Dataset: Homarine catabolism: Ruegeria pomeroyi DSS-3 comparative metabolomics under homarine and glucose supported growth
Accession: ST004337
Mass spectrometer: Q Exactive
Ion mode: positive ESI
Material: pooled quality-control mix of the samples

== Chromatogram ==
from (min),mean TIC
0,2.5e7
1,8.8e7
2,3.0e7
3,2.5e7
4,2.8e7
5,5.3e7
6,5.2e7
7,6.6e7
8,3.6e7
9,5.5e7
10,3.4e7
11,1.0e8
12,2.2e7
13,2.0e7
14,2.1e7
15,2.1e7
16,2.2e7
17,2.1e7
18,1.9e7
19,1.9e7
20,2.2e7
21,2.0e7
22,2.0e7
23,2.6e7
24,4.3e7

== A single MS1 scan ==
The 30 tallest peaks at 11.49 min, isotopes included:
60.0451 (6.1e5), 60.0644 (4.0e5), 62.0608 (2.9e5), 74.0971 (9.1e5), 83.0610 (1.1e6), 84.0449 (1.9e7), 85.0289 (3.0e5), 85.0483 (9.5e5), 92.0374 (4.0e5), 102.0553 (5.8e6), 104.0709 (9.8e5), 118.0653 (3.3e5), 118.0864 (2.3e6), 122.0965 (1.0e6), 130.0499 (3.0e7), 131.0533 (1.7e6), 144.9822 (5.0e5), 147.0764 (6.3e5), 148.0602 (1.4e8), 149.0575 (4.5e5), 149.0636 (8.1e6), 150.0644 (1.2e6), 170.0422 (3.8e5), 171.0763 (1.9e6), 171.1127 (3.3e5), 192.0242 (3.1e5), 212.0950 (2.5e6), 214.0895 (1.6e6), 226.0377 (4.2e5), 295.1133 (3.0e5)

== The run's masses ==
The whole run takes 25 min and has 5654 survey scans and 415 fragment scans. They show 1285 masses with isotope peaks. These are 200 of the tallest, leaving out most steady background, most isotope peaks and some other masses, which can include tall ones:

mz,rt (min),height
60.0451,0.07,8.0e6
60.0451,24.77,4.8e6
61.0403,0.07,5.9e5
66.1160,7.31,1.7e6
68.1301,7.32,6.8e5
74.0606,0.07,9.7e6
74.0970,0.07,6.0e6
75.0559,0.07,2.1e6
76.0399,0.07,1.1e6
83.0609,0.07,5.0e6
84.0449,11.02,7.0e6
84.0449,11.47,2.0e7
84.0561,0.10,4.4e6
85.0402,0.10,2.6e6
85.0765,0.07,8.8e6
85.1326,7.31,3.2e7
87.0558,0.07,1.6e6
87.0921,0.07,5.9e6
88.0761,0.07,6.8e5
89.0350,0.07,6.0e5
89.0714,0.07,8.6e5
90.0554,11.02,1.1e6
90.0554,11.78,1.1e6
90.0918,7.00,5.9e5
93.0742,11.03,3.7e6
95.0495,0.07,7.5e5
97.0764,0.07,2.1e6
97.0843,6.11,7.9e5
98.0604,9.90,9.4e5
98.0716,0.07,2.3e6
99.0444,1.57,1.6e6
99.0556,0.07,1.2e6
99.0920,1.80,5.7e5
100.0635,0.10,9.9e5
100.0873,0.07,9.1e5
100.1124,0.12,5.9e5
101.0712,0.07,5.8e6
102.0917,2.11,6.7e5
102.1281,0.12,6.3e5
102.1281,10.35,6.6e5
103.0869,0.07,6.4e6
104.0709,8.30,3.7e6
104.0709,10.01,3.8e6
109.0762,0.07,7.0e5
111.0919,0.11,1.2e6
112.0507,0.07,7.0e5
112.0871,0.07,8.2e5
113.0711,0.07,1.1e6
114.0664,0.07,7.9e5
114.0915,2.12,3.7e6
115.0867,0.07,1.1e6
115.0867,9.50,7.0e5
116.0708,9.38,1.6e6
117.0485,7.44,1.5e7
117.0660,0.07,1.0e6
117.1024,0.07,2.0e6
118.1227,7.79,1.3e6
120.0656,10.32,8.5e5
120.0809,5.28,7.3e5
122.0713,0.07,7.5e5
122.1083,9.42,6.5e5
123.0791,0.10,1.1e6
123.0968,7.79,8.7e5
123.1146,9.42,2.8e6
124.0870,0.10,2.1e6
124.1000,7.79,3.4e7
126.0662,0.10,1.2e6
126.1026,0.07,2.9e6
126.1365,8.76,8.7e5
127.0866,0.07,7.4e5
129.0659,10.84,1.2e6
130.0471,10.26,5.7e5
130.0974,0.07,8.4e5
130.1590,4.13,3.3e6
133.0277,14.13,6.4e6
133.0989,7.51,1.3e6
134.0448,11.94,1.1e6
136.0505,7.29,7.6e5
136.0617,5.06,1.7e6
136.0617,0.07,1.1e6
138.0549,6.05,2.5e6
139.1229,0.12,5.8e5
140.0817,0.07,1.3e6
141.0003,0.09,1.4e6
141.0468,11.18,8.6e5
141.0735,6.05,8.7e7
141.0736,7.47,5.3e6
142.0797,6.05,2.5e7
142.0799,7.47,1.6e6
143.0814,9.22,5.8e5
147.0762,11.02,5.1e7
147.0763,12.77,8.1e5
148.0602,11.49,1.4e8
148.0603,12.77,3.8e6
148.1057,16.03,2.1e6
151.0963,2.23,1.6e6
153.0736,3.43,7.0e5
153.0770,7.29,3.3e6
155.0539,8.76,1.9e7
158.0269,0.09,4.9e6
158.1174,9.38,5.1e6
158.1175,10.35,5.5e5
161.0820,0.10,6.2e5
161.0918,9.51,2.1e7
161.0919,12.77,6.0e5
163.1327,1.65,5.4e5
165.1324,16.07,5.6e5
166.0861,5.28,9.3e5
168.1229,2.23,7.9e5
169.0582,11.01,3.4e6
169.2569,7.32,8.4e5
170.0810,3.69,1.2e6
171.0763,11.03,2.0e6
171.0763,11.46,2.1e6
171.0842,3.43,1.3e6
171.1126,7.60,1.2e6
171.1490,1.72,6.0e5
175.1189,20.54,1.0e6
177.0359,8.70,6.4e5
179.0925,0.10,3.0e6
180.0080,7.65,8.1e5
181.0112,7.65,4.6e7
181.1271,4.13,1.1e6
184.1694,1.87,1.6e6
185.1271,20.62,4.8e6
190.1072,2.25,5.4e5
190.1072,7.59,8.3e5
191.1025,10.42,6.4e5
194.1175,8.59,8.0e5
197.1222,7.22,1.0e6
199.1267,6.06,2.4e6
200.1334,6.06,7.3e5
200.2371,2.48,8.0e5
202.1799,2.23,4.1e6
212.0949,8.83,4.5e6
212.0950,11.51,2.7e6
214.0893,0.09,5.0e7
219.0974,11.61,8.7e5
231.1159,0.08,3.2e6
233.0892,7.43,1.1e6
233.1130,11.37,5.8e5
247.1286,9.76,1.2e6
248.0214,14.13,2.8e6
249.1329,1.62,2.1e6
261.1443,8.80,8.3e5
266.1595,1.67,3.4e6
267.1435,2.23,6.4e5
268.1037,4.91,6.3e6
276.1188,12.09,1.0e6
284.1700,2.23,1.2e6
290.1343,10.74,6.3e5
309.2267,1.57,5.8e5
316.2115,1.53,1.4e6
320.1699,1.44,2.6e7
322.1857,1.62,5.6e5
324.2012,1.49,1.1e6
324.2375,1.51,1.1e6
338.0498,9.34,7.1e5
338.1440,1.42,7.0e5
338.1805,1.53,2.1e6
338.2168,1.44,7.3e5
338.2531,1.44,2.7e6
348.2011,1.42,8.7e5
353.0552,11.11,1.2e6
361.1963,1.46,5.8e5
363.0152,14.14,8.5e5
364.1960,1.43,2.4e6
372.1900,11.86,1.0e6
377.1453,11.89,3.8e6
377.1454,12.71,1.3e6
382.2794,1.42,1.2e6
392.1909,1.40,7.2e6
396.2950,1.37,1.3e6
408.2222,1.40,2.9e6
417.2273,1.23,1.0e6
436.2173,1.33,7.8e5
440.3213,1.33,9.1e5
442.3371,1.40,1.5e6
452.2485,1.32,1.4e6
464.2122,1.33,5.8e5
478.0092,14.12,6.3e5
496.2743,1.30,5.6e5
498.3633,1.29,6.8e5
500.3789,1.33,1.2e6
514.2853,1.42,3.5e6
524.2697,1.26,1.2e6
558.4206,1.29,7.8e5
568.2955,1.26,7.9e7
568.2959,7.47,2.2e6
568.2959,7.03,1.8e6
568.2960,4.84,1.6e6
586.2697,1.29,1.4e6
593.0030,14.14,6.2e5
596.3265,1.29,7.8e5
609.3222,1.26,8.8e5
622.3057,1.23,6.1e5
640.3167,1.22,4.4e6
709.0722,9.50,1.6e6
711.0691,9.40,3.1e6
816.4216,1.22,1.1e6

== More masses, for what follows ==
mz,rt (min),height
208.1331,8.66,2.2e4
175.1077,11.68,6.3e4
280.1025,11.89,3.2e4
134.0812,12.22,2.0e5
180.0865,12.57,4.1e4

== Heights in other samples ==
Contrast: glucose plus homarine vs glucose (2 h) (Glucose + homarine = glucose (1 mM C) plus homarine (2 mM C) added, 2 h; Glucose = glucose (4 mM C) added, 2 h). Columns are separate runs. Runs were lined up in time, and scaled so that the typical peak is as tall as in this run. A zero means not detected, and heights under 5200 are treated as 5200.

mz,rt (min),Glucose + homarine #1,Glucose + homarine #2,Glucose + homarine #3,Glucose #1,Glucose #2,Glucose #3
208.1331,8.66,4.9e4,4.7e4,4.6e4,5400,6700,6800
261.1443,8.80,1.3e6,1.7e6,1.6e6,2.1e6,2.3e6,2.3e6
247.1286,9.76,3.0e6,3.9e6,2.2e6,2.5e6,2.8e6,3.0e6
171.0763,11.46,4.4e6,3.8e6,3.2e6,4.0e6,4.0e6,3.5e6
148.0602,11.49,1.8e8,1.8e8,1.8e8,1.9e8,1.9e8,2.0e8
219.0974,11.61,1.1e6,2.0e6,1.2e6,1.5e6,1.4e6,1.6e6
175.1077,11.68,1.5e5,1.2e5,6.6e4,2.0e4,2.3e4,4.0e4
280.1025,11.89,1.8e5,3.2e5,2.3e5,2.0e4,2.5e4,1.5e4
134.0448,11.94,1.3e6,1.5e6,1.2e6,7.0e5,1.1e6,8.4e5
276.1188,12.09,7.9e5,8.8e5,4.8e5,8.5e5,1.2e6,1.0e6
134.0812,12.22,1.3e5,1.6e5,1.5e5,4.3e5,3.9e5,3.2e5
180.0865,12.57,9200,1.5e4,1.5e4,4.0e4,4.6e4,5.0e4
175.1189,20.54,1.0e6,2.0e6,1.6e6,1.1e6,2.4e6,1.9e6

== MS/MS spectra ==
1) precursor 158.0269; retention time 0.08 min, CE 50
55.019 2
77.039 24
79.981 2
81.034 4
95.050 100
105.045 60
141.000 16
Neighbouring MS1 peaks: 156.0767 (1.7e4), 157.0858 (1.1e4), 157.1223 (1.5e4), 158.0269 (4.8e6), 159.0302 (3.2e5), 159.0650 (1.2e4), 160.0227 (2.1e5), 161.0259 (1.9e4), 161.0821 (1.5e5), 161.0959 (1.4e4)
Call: [M+H]+ of Benzenesulfonamide (C6H7NO2S); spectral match. N=S(=O)(O)c1ccccc1.
Assigned peaks: 141.000 C6H5O2S+ | 95.050 C6H7O+ | 81.034 C5H5O+ | 77.039 C6H5+ phenyl | 55.019 C3H3O+

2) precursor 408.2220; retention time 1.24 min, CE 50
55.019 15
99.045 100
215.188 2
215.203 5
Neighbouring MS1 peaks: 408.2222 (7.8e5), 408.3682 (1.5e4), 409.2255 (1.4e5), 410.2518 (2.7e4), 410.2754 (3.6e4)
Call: Tentatively C=CC(=O)OCCOCCOCCOCCOCCOCCOC(=O)C=C (C18H30O9, [M+NH4]+). Estimated probability 0.63. Class: Carboxylic acids and derivatives.
Chance of each structure for C18H30O9 [M+NH4]+: C=CC(=O)OCCOCCOCCOCCOCCOCCOC(=O)C=C: 63% | C=CC(=O)OC(C)OCCOCCOCCOCCOC(C)OC(=O)C=C: 5% | not listed: 32%
Assigned peaks: 99.045 C5H7O2+ | 55.019 C3H3O+

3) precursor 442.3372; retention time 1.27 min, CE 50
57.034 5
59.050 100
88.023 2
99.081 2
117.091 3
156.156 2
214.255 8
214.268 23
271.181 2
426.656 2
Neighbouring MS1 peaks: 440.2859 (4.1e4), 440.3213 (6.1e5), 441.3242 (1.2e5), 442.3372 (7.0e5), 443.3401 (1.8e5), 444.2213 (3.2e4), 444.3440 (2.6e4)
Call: [M+NH4]+ of C21H44O8, probably PPG (7), CC(O)COC(C)COC(C)COC(C)COC(C)COC(C)COC(C)CO. This scan alone may not settle the call. Estimated probability 0.80.
Chance of each structure for C21H44O8 [M+NH4]+: PPG (7), CC(O)COC(C)COC(C)COC(C)COC(C)COC(C)COC(C)CO: 80% | CC(O)COCC(C)OCC(C)OCC(C)OCC(C)OCC(C)OCC(C)O: 3% | not listed: 17%
Assigned peaks: 59.050 C3H7O+ | 57.034 C3H5O+

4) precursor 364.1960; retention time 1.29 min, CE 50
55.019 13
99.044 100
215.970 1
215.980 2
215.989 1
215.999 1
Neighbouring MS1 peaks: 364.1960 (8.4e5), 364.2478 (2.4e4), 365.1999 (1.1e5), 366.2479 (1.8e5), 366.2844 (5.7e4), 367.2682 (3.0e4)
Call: [M+NH4]+ of C16H26O8, probably C=CC(=O)OCCOCCOCCOCCOCCOC(=O)C=C. Estimated probability 0.77.
Chance of each structure for C16H26O8 [M+NH4]+: C=CC(=O)OCCOCCOCCOCCOCCOC(=O)C=C: 77% | not listed: 23%
Assigned peaks: 99.044 C5H7O2+ (piece *CCOC(=O)C=C) | 55.019 C3H3O+

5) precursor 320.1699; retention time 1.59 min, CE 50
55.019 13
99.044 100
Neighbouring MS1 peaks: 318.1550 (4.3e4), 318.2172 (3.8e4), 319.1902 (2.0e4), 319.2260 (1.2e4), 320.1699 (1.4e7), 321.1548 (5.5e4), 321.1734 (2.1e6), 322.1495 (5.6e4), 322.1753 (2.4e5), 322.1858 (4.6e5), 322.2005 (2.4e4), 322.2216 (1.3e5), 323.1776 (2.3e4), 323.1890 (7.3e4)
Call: [M+NH4]+ of C14H22O7, probably Tetraethylene glycol diacrylate, C=CC(=O)OCCOCCOCCOCCOC(=O)C=C. Estimated probability 0.74.
Chance of each structure for C14H22O7 [M+NH4]+: Tetraethylene glycol diacrylate, C=CC(=O)OCCOCCOCCOCCOC(=O)C=C: 74% | not listed: 26%
Assigned peaks: 99.044 C5H7O2+ (piece *CCOC(=O)C=C) | 55.019 C3H3O+

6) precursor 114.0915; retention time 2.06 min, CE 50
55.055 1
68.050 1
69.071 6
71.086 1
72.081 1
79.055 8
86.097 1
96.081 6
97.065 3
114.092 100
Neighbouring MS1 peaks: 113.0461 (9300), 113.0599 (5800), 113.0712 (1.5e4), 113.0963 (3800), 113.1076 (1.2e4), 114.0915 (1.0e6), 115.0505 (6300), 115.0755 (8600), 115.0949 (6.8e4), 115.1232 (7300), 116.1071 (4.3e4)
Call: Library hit: Caprolactam; C6H11NO; [M+H]+; O=C1CCCCCN1. (Lactams).
Assigned peaks: 114.092 precursor | 97.065 C6H9O+ | 96.081 C6H10N+ | 86.097 C5H12N+ | 79.055 C6H7+ | 72.081 C4H10N+ | 71.086 C5H11+ | 69.071 C5H9+ | 68.050 C4H6N+

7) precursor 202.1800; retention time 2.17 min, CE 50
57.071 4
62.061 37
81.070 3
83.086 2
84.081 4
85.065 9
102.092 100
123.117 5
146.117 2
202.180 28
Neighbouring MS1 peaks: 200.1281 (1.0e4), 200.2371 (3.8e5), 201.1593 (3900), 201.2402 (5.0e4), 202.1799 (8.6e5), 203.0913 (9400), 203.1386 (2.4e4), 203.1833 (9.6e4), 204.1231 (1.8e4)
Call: [M+H]+ of 4-Hydroxy-1-(2-hydroxyethyl)-2,2,6,6-tetramethylpiperidine (C11H23NO2); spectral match. CC1(C)CC(O)CC(C)(C)N1CCO.
Assigned peaks: 202.180 precursor | 146.117 C7H16NO2+ | 123.117 C9H15+ | 102.092 C5H12NO+ | 85.065 C5H9O+ | 84.081 C5H10N+ tetrahydropyridinium (piperidine type) | 83.086 C6H11+ | 81.070 C6H9+ | 62.061 C2H8NO+

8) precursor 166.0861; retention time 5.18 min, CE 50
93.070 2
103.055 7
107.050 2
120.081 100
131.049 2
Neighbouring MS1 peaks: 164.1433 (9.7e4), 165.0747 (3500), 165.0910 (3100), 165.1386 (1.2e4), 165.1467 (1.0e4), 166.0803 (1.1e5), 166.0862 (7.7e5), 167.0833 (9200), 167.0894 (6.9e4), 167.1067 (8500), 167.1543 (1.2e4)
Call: [M+H]+ of Phenylalanine (C9H11NO2); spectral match. NC(Cc1ccccc1)C(=O)O.
Assigned peaks: 131.049 C9H7O+ | 120.081 C8H10N+ | 107.050 C7H7O+ | 103.055 C8H7+ | 93.070 C7H9+

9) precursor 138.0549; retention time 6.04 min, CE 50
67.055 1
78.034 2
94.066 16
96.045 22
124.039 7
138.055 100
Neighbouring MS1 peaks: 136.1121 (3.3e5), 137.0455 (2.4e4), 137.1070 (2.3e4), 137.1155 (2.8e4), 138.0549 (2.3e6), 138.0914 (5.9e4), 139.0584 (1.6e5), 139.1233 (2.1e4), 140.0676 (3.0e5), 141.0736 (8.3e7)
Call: Homarine, C7H7NO2, [M+H]+, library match (level 2). SMILES O=C([O-])c1cccc[n+]1C. Compound class: Organoheterocyclic compounds > Pyridines and derivatives.
Assigned peaks: 138.055 precursor | 124.039 C6H6NO2+ | 96.045 C5H6NO+ | 94.066 C6H8N+ | 78.034 C5H4N+ | 67.055 C5H7+

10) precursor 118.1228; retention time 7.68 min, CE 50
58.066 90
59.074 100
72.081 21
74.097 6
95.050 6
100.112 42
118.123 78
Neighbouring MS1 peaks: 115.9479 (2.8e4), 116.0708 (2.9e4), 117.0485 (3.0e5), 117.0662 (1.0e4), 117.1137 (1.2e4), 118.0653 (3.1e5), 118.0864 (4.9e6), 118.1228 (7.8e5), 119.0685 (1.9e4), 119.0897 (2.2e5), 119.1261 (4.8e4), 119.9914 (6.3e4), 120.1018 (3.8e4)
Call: [M+H]+ of C6H15NO, probably N,N-Diethylethanolamine, CCN(CC)CCO. Estimated probability 0.85. Class: Organonitrogen compounds. The spectrum may be mixed.
Chance of each structure for C6H15NO [M+H]+: N,N-Diethylethanolamine, CCN(CC)CCO: 85% | not listed: 15%
Assigned peaks: 118.123 precursor | 100.112 C6H14N+ | 74.097 C4H12N+ | 72.081 C4H10N+ | 58.066 C3H8N+

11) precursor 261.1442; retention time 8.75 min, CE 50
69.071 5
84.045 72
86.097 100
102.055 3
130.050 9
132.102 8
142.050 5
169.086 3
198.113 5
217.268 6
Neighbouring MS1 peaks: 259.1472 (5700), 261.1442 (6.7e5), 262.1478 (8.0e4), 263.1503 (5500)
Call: [M+H]+, C11H20N2O5, OC(CCC(N)C(=O)O)=NC(CC(C)C)C(=O)O, gamma-Glutamylleucine [level 2] No standard was run, so an isomer is possible. Compound class: Carboxylic acids and derivatives.
Assigned peaks: 198.113 C10H16NO3+ | 142.050 C6H8NO3+ | 132.102 C6H14NO2+ | 130.050 C5H8NO3+ | 86.097 C5H12N+ | 84.045 C4H6NO+

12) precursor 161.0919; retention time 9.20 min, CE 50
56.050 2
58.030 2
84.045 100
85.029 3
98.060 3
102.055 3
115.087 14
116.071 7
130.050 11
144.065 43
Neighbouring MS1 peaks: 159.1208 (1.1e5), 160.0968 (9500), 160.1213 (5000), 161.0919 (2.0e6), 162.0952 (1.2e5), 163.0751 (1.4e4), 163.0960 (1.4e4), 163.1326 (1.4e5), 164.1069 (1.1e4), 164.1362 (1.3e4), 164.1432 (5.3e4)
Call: Tentatively N5-methylglutamine, CNC(=O)CCC(N)C(=O)O (C6H12N2O3, [M+H]+). Estimated probability 0.68. Class: Carboxylic acids and derivatives.
Chance of each structure for C6H12N2O3 [M+H]+: N5-methylglutamine, CNC(=O)CCC(N)C(=O)O: 68% | not listed: 32%
Assigned peaks: 144.065 C6H10NO3+ | 130.050 C5H8NO3+ | 116.071 C5H10NO2+ | 115.087 C5H11N2O+ | 84.045 C4H6NO+

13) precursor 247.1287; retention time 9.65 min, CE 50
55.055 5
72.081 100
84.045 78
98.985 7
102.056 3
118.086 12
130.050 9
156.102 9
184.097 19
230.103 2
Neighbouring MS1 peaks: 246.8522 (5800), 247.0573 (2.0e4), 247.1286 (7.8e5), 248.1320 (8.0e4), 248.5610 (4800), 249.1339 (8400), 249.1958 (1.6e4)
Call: [M+H]+ of C10H18N2O5, probably gamma-glutamylvaline, CC(C)C(NC(=O)CCC(N)C(=O)O)C(=O)O. Estimated probability 0.70.
Chance of each structure for C10H18N2O5 [M+H]+: gamma-glutamylvaline, CC(C)C(NC(=O)CCC(N)C(=O)O)C(=O)O: 70% | 2-amino-5-[[(1S)-1-carboxybutyl]amino]-5-oxopentanoic acid, CCCC(NC(=O)CCC(N)C(=O)O)C(=O)O: 4% | not listed: 26%
Assigned peaks: 184.097 C9H14NO3+ | 156.102 C8H14NO2+ | 130.050 C5H8NO3+ (piece *C(=O)CCC(N)C(=O)O) | 118.086 C5H12NO2+ (piece *NC(C(=O)O)C(C)C) | 84.045 C4H6NO+ | 72.081 C4H10N+ valine immonium | 55.055 C4H7+

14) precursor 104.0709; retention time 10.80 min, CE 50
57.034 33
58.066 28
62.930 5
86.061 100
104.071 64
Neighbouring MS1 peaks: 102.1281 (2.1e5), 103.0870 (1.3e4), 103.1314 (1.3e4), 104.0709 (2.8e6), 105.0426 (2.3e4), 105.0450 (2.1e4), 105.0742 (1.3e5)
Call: Tentatively 3-aminoisobutanoic acid, CC(CN)C(=O)O or a related isomer (C4H9NO2, [M+H]+). Estimated probability 0.70.
Chance of each structure for C4H9NO2 [M+H]+: 3-aminoisobutanoic acid, CC(CN)C(=O)O: 40% | not listed: 60%
Assigned peaks: 104.071 precursor | 86.061 C4H8NO+ | 58.066 C3H8N+ | 57.034 C3H5O+

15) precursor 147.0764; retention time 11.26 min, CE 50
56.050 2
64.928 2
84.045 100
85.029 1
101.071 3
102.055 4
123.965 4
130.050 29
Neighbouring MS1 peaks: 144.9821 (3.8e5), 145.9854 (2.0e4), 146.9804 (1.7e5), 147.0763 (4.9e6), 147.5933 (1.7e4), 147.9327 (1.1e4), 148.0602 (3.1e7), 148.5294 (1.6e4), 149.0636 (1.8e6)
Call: C5H10N2O3, seen as [M+H]+. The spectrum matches Glutamine, N=C(O)CCC(N)C(=O)O (MSI level 2).
Assigned peaks: 130.050 C5H8NO3+ | 102.055 C4H8NO2+ | 101.071 C4H9N2O+ | 85.029 C4H5O2+ | 84.045 C4H6NO+ | 56.050 C3H6N+

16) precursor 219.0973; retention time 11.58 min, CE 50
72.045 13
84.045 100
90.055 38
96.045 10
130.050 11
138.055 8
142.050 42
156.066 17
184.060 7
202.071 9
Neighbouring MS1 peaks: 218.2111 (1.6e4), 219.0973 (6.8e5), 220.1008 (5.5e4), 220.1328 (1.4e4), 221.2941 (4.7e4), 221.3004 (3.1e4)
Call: [M+H]+ of C8H14N2O5, probably gamma-glutamyl-beta-alanine, NC(CCC(=O)NCCC(=O)O)C(=O)O. Estimated probability 0.75. Class: Carboxylic acids and derivatives.
Chance of each structure for C8H14N2O5 [M+H]+: gamma-glutamyl-beta-alanine, NC(CCC(=O)NCCC(=O)O)C(=O)O: 75% | CC(NC(=O)CCC(N)C(=O)O)C(=O)O: 4% | not listed: 21%
Assigned peaks: 202.071 C8H12NO5+ | 184.060 C8H10NO4+ | 156.066 C7H10NO3+ | 142.050 C6H8NO3+ | 138.055 C7H8NO2+ | 130.050 C5H8NO3+ | 96.045 C5H6NO+ | 90.055 C3H8NO2+ | 84.045 C4H6NO+ | 72.045 C3H6NO+

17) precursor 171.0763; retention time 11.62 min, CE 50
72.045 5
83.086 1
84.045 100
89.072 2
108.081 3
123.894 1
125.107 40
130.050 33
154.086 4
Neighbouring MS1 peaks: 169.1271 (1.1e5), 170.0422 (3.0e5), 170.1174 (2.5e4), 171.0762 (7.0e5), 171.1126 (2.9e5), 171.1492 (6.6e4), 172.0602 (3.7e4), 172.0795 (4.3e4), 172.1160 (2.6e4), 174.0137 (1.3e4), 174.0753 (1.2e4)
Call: Tentatively Aceglutamide, CC(=O)NC(CCC(N)=O)C(=O)O (C7H12N2O4, [M+H-H2O]+). Estimated probability 0.57.
Chance of each structure for C7H12N2O4 [M+H-H2O]+: Aceglutamide, CC(=O)NC(CCC(N)=O)C(=O)O: 57% | not listed: 43%
Assigned peaks: 130.050 C5H8NO3+ | 84.045 C4H6NO+ | 72.045 C3H6NO+

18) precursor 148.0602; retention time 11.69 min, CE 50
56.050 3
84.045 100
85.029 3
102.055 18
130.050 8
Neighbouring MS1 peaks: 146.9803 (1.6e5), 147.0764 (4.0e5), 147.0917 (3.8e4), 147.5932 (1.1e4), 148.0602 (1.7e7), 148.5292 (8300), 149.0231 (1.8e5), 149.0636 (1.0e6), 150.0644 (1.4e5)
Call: glutamic acid, C5H9NO4, [M+H]+, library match (level 2). SMILES NC(CCC(=O)O)C(=O)O. Belongs to Carboxylic acids and derivatives.
Assigned peaks: 130.050 C5H8NO3+ | 102.055 C4H8NO2+ | 85.029 C4H5O2+ | 84.045 C4H6NO+ | 56.050 C3H6N+

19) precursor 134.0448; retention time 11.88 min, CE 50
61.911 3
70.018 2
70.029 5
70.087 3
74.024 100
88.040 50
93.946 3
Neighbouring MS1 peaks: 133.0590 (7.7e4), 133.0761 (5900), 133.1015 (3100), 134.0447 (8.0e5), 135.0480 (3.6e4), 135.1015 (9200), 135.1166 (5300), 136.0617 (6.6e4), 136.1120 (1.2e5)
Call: [M+H]+ of C4H7NO4: Aspartic acid, NC(CC(=O)O)C(=O)O. Estimated probability 0.91. Class: Carboxylic acids and derivatives.
Chance of each structure for C4H7NO4 [M+H]+: Aspartic acid, NC(CC(=O)O)C(=O)O: 91% | not listed: 9%
Assigned peaks: 88.040 C3H6NO2+ | 74.024 C2H4NO2+ | 70.029 C3H4NO+

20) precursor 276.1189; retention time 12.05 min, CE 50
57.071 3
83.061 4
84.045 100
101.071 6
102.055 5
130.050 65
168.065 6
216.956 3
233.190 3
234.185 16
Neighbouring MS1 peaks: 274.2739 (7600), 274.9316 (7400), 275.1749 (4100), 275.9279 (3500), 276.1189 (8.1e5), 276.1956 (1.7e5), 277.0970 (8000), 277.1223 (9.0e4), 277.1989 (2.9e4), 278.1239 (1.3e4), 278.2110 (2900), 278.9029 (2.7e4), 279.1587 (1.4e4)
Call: Level 2: gamma-Glutamylglutamine | C10H17N3O6 | [M+H]+ | C(=O)(CCC(N)C(=O)O)NC(CCC(N)=O)C(=O)O.
Assigned peaks: 168.065 C8H10NO3+ | 130.050 C5H8NO3+ | 101.071 C4H9N2O+ | 84.045 C4H6NO+

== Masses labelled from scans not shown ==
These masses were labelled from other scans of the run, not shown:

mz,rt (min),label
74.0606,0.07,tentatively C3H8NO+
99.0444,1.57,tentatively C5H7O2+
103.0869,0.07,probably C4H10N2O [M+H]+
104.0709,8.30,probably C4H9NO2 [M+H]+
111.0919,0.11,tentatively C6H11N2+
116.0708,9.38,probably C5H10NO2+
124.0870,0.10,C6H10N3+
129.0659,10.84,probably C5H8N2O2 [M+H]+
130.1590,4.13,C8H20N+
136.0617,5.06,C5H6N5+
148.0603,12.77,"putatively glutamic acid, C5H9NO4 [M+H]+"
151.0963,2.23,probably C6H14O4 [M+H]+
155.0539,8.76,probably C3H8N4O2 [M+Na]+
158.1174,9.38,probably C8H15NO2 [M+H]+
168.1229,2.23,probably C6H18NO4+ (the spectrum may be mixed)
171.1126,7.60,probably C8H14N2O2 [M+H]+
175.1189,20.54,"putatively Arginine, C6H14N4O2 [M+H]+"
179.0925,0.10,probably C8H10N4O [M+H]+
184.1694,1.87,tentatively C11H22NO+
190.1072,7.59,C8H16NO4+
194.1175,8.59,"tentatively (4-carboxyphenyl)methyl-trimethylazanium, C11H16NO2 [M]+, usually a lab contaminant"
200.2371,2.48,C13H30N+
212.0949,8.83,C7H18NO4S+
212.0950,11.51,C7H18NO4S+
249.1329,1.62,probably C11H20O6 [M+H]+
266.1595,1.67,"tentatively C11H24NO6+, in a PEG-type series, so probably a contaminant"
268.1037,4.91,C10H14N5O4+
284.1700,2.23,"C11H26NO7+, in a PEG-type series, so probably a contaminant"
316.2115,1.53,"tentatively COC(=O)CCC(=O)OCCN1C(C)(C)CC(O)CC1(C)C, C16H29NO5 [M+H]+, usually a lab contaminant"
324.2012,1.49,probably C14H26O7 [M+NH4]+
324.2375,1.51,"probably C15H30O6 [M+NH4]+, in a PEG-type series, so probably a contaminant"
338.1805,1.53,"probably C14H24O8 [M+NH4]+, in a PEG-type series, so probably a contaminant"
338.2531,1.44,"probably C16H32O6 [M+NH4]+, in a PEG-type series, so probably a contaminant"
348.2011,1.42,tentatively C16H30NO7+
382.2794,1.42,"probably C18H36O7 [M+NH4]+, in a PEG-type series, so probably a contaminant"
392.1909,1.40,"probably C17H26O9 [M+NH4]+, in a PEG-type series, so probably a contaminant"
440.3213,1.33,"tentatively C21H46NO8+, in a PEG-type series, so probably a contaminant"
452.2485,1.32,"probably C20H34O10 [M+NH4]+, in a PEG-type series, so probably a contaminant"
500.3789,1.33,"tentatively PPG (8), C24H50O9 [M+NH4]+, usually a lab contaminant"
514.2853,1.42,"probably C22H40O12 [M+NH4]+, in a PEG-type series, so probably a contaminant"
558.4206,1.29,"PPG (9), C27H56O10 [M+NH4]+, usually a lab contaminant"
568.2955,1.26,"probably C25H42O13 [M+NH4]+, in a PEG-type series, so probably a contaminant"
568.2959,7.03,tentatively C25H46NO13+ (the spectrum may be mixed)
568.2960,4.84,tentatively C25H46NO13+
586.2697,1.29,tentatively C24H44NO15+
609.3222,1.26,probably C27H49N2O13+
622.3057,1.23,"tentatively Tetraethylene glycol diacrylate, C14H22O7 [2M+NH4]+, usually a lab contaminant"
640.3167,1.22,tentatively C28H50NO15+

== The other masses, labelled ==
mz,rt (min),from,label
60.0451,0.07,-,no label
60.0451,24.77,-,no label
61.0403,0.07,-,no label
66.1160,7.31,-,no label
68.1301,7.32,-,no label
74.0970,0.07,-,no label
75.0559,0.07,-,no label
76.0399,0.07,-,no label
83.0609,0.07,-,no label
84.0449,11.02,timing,probably an in-source fragment of the molecule that gives 147.0762 (putatively Glutamine)
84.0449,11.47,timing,probably an in-source fragment of the molecule that gives 148.0602 (putatively glutamic acid)
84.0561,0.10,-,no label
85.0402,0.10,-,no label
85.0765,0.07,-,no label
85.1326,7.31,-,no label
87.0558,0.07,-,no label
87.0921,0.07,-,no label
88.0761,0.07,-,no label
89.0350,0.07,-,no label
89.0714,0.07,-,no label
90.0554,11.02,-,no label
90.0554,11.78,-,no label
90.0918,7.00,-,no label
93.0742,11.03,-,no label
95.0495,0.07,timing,probably an in-source fragment of the molecule that gives 158.0269 (putatively Benzenesulfonamide)
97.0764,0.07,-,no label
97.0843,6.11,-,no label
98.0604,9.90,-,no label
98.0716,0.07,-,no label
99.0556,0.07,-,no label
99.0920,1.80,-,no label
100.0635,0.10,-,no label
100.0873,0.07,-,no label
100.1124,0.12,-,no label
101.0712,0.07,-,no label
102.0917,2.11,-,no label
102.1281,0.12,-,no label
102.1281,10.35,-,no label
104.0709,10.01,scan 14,"tentatively 3-aminoisobutanoic acid or an isomer, C4H9NO2 [M+H]+"
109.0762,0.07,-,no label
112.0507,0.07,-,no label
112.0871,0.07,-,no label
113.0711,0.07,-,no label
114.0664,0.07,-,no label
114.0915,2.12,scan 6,"putatively Caprolactam, C6H11NO [M+H]+, usually a lab contaminant"
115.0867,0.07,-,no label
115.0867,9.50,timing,probably an in-source fragment of the molecule that gives 161.0918 (tentatively N5-methylglutamine)
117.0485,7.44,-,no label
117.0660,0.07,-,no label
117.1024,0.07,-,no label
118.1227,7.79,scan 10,"likely N,N-Diethylethanolamine, C6H15NO [M+H]+ (the spectrum may be mixed), usually a lab contaminant"
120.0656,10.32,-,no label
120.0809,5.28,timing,probably an in-source fragment of the molecule that gives 166.0861 (putatively Phenylalanine)
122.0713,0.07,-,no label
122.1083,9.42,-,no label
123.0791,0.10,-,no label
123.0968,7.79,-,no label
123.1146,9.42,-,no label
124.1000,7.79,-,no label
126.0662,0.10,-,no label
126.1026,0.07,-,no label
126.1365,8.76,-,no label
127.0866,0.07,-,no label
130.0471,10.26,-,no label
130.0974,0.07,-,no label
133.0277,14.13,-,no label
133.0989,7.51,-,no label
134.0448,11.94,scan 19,"Aspartic acid, C4H7NO4 [M+H]+"
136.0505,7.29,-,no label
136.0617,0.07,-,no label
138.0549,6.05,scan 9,"putatively Homarine, C7H7NO2 [M+H]+"
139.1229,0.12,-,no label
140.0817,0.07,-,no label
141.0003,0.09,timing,probably [M+H-NH3]+ of the molecule that gives 158.0269 (putatively Benzenesulfonamide)
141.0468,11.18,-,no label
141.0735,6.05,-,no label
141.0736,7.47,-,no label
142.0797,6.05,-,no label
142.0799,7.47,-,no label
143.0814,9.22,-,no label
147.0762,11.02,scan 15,"putatively Glutamine, C5H10N2O3 [M+H]+"
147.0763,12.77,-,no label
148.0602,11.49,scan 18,"putatively glutamic acid, C5H9NO4 [M+H]+"
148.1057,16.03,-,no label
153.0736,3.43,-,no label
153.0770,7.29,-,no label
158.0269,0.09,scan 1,"putatively Benzenesulfonamide, C6H7NO2S [M+H]+"
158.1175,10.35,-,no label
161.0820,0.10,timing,probably [M+H-H2O]+ of the molecule that gives 179.0925 (C8H10N4O)
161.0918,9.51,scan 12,"tentatively N5-methylglutamine, C6H12N2O3 [M+H]+"
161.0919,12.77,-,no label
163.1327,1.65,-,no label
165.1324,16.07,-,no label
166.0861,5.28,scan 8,"putatively Phenylalanine, C9H11NO2 [M+H]+"
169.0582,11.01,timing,probably [M+Na]+ of the molecule that gives 147.0762 (putatively Glutamine)
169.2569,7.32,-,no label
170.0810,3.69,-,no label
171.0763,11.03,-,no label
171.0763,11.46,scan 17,"tentatively Aceglutamide, C7H12N2O4 [M+H-H2O]+"
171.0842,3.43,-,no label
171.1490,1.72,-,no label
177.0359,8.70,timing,probably [M+2Na-H]+ of the molecule that gives 155.0539 (C3H8N4O2)
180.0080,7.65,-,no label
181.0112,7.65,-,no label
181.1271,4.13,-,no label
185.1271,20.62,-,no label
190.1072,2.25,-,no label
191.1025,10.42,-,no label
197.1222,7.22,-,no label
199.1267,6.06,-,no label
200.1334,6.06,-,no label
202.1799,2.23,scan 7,"putatively 4-Hydroxy-1-(2-hydroxyethyl)-2,2,6,6-tetramethylpiperidine, C11H23NO2 [M+H]+, usually a lab contaminant"
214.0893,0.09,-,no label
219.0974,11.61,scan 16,"likely gamma-glutamyl-beta-alanine, C8H14N2O5 [M+H]+"
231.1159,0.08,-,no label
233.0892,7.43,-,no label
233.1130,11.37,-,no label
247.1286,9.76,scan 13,"likely gamma-glutamylvaline, C10H18N2O5 [M+H]+"
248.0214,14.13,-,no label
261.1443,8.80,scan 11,"putatively gamma-Glutamylleucine or an isomer, C11H20N2O5 [M+H]+"
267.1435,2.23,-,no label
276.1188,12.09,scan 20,"putatively gamma-Glutamylglutamine, C10H17N3O6 [M+H]+"
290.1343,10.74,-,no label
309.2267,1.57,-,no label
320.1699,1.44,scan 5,"likely Tetraethylene glycol diacrylate, C14H22O7 [M+NH4]+, usually a lab contaminant"
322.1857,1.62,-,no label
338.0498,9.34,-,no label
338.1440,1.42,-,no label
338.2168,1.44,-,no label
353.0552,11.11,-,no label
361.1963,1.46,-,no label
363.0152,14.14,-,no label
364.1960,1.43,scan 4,"likely C=CC(=O)OCCOCCOCCOCCOCCOC(=O)C=C, C16H26O8 [M+NH4]+, usually a lab contaminant"
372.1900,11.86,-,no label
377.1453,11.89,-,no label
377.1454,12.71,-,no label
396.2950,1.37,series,"likely an ethoxylated polymer, in a series 44.026 Da apart in neutral mass"
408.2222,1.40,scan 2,"tentatively C=CC(=O)OCCOCCOCCOCCOCCOCCOC(=O)C=C, C18H30O9 [M+NH4]+, usually a lab contaminant"
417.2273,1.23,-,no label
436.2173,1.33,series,"likely an ethoxylated polymer, in a series 44.026 Da apart in neutral mass"
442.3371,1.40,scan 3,"likely PPG (7), C21H44O8 [M+NH4]+, usually a lab contaminant"
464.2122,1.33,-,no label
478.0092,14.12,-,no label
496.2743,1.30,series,"likely an ethoxylated polymer, in a series 44.026 Da apart in neutral mass"
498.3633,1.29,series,"likely an ethoxylated polymer, in a series 44.026 Da apart in neutral mass"
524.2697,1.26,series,"likely an ethoxylated polymer, in a series 44.026 Da apart in neutral mass"
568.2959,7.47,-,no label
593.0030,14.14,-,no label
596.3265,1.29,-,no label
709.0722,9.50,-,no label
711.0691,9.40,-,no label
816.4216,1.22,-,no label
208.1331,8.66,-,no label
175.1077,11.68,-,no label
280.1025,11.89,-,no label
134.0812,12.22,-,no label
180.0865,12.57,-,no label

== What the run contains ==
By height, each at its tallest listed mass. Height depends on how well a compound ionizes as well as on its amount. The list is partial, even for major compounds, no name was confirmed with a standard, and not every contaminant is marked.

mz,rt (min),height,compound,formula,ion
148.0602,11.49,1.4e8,putatively glutamic acid,C5H9NO4,[M+H]+
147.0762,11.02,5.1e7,putatively Glutamine,C5H10N2O3,[M+H]+
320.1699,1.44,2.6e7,"likely Tetraethylene glycol diacrylate, usually a lab contaminant",C14H22O7,[M+NH4]+
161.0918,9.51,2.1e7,tentatively N5-methylglutamine,C6H12N2O3,[M+H]+
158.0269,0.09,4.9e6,putatively Benzenesulfonamide,C6H7NO2S,[M+H]+
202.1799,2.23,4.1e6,"putatively 4-Hydroxy-1-(2-hydroxyethyl)-2,2,6,6-tetramethylpiperidine, usually a lab contaminant",C11H23NO2,[M+H]+
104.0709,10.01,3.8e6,tentatively 3-aminoisobutanoic acid or an isomer,C4H9NO2,[M+H]+
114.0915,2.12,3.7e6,"putatively Caprolactam, usually a lab contaminant",C6H11NO,[M+H]+
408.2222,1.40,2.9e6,"tentatively C=CC(=O)OCCOCCOCCOCCOCCOCCOC(=O)C=C, usually a lab contaminant",C18H30O9,[M+NH4]+
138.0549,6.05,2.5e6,putatively Homarine,C7H7NO2,[M+H]+
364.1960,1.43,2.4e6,"likely C=CC(=O)OCCOCCOCCOCCOCCOC(=O)C=C, usually a lab contaminant",C16H26O8,[M+NH4]+
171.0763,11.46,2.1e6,tentatively Aceglutamide,C7H12N2O4,[M+H-H2O]+
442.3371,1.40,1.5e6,"likely PPG (7), usually a lab contaminant",C21H44O8,[M+NH4]+
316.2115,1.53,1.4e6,"tentatively COC(=O)CCC(=O)OCCN1C(C)(C)CC(O)CC1(C)C, usually a lab contaminant",C16H29NO5,[M+H]+
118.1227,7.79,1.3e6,"likely N,N-Diethylethanolamine (the spectrum may be mixed), usually a lab contaminant",C6H15NO,[M+H]+
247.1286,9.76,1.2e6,likely gamma-glutamylvaline,C10H18N2O5,[M+H]+
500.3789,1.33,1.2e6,"tentatively PPG (8), usually a lab contaminant",C24H50O9,[M+NH4]+
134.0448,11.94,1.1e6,Aspartic acid,C4H7NO4,[M+H]+
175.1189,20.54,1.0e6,putatively Arginine,C6H14N4O2,[M+H]+
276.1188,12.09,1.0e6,putatively gamma-Glutamylglutamine,C10H17N3O6,[M+H]+
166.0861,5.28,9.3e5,putatively Phenylalanine,C9H11NO2,[M+H]+
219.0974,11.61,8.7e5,likely gamma-glutamyl-beta-alanine,C8H14N2O5,[M+H]+
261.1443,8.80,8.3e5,putatively gamma-Glutamylleucine or an isomer,C11H20N2O5,[M+H]+
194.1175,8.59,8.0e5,"tentatively (4-carboxyphenyl)methyl-trimethylazanium, usually a lab contaminant",C11H16NO2,[M]+
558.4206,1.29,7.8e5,"PPG (9), usually a lab contaminant",C27H56O10,[M+NH4]+
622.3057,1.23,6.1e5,"tentatively Tetraethylene glycol diacrylate, usually a lab contaminant",C14H22O7,[2M+NH4]+

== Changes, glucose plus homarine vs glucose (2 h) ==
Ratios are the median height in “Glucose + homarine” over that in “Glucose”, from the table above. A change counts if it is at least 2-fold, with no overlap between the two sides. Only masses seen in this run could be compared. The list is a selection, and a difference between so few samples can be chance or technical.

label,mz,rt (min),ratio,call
no label,280.1025,11.89,12,up in Glucose + homarine
no label,208.1331,8.66,7,up in Glucose + homarine
no label,175.1077,11.68,5.2,up in Glucose + homarine
"Aspartic acid, C4H7NO4 [M+H]+",134.0448,11.94,1.55,no clear difference
"likely gamma-glutamylvaline, C10H18N2O5 [M+H]+",247.1286,9.76,1.1,no clear difference
"tentatively Aceglutamide, C7H12N2O4 [M+H-H2O]+",171.0763,11.46,0.95,no clear difference
"putatively glutamic acid, C5H9NO4 [M+H]+",148.0602,11.49,0.95,no clear difference
"putatively Arginine, C6H14N4O2 [M+H]+",175.1189,20.54,0.84,no clear difference
"likely gamma-glutamyl-beta-alanine, C8H14N2O5 [M+H]+",219.0974,11.61,0.8,no clear difference
"putatively gamma-Glutamylglutamine, C10H17N3O6 [M+H]+",276.1188,12.09,0.79,no clear difference
"putatively gamma-Glutamylleucine or an isomer, C11H20N2O5 [M+H]+",261.1443,8.80,0.7,no clear difference
no label,134.0812,12.22,0.38,down in Glucose + homarine
no label,180.0865,12.57,0.33,down in Glucose + homarine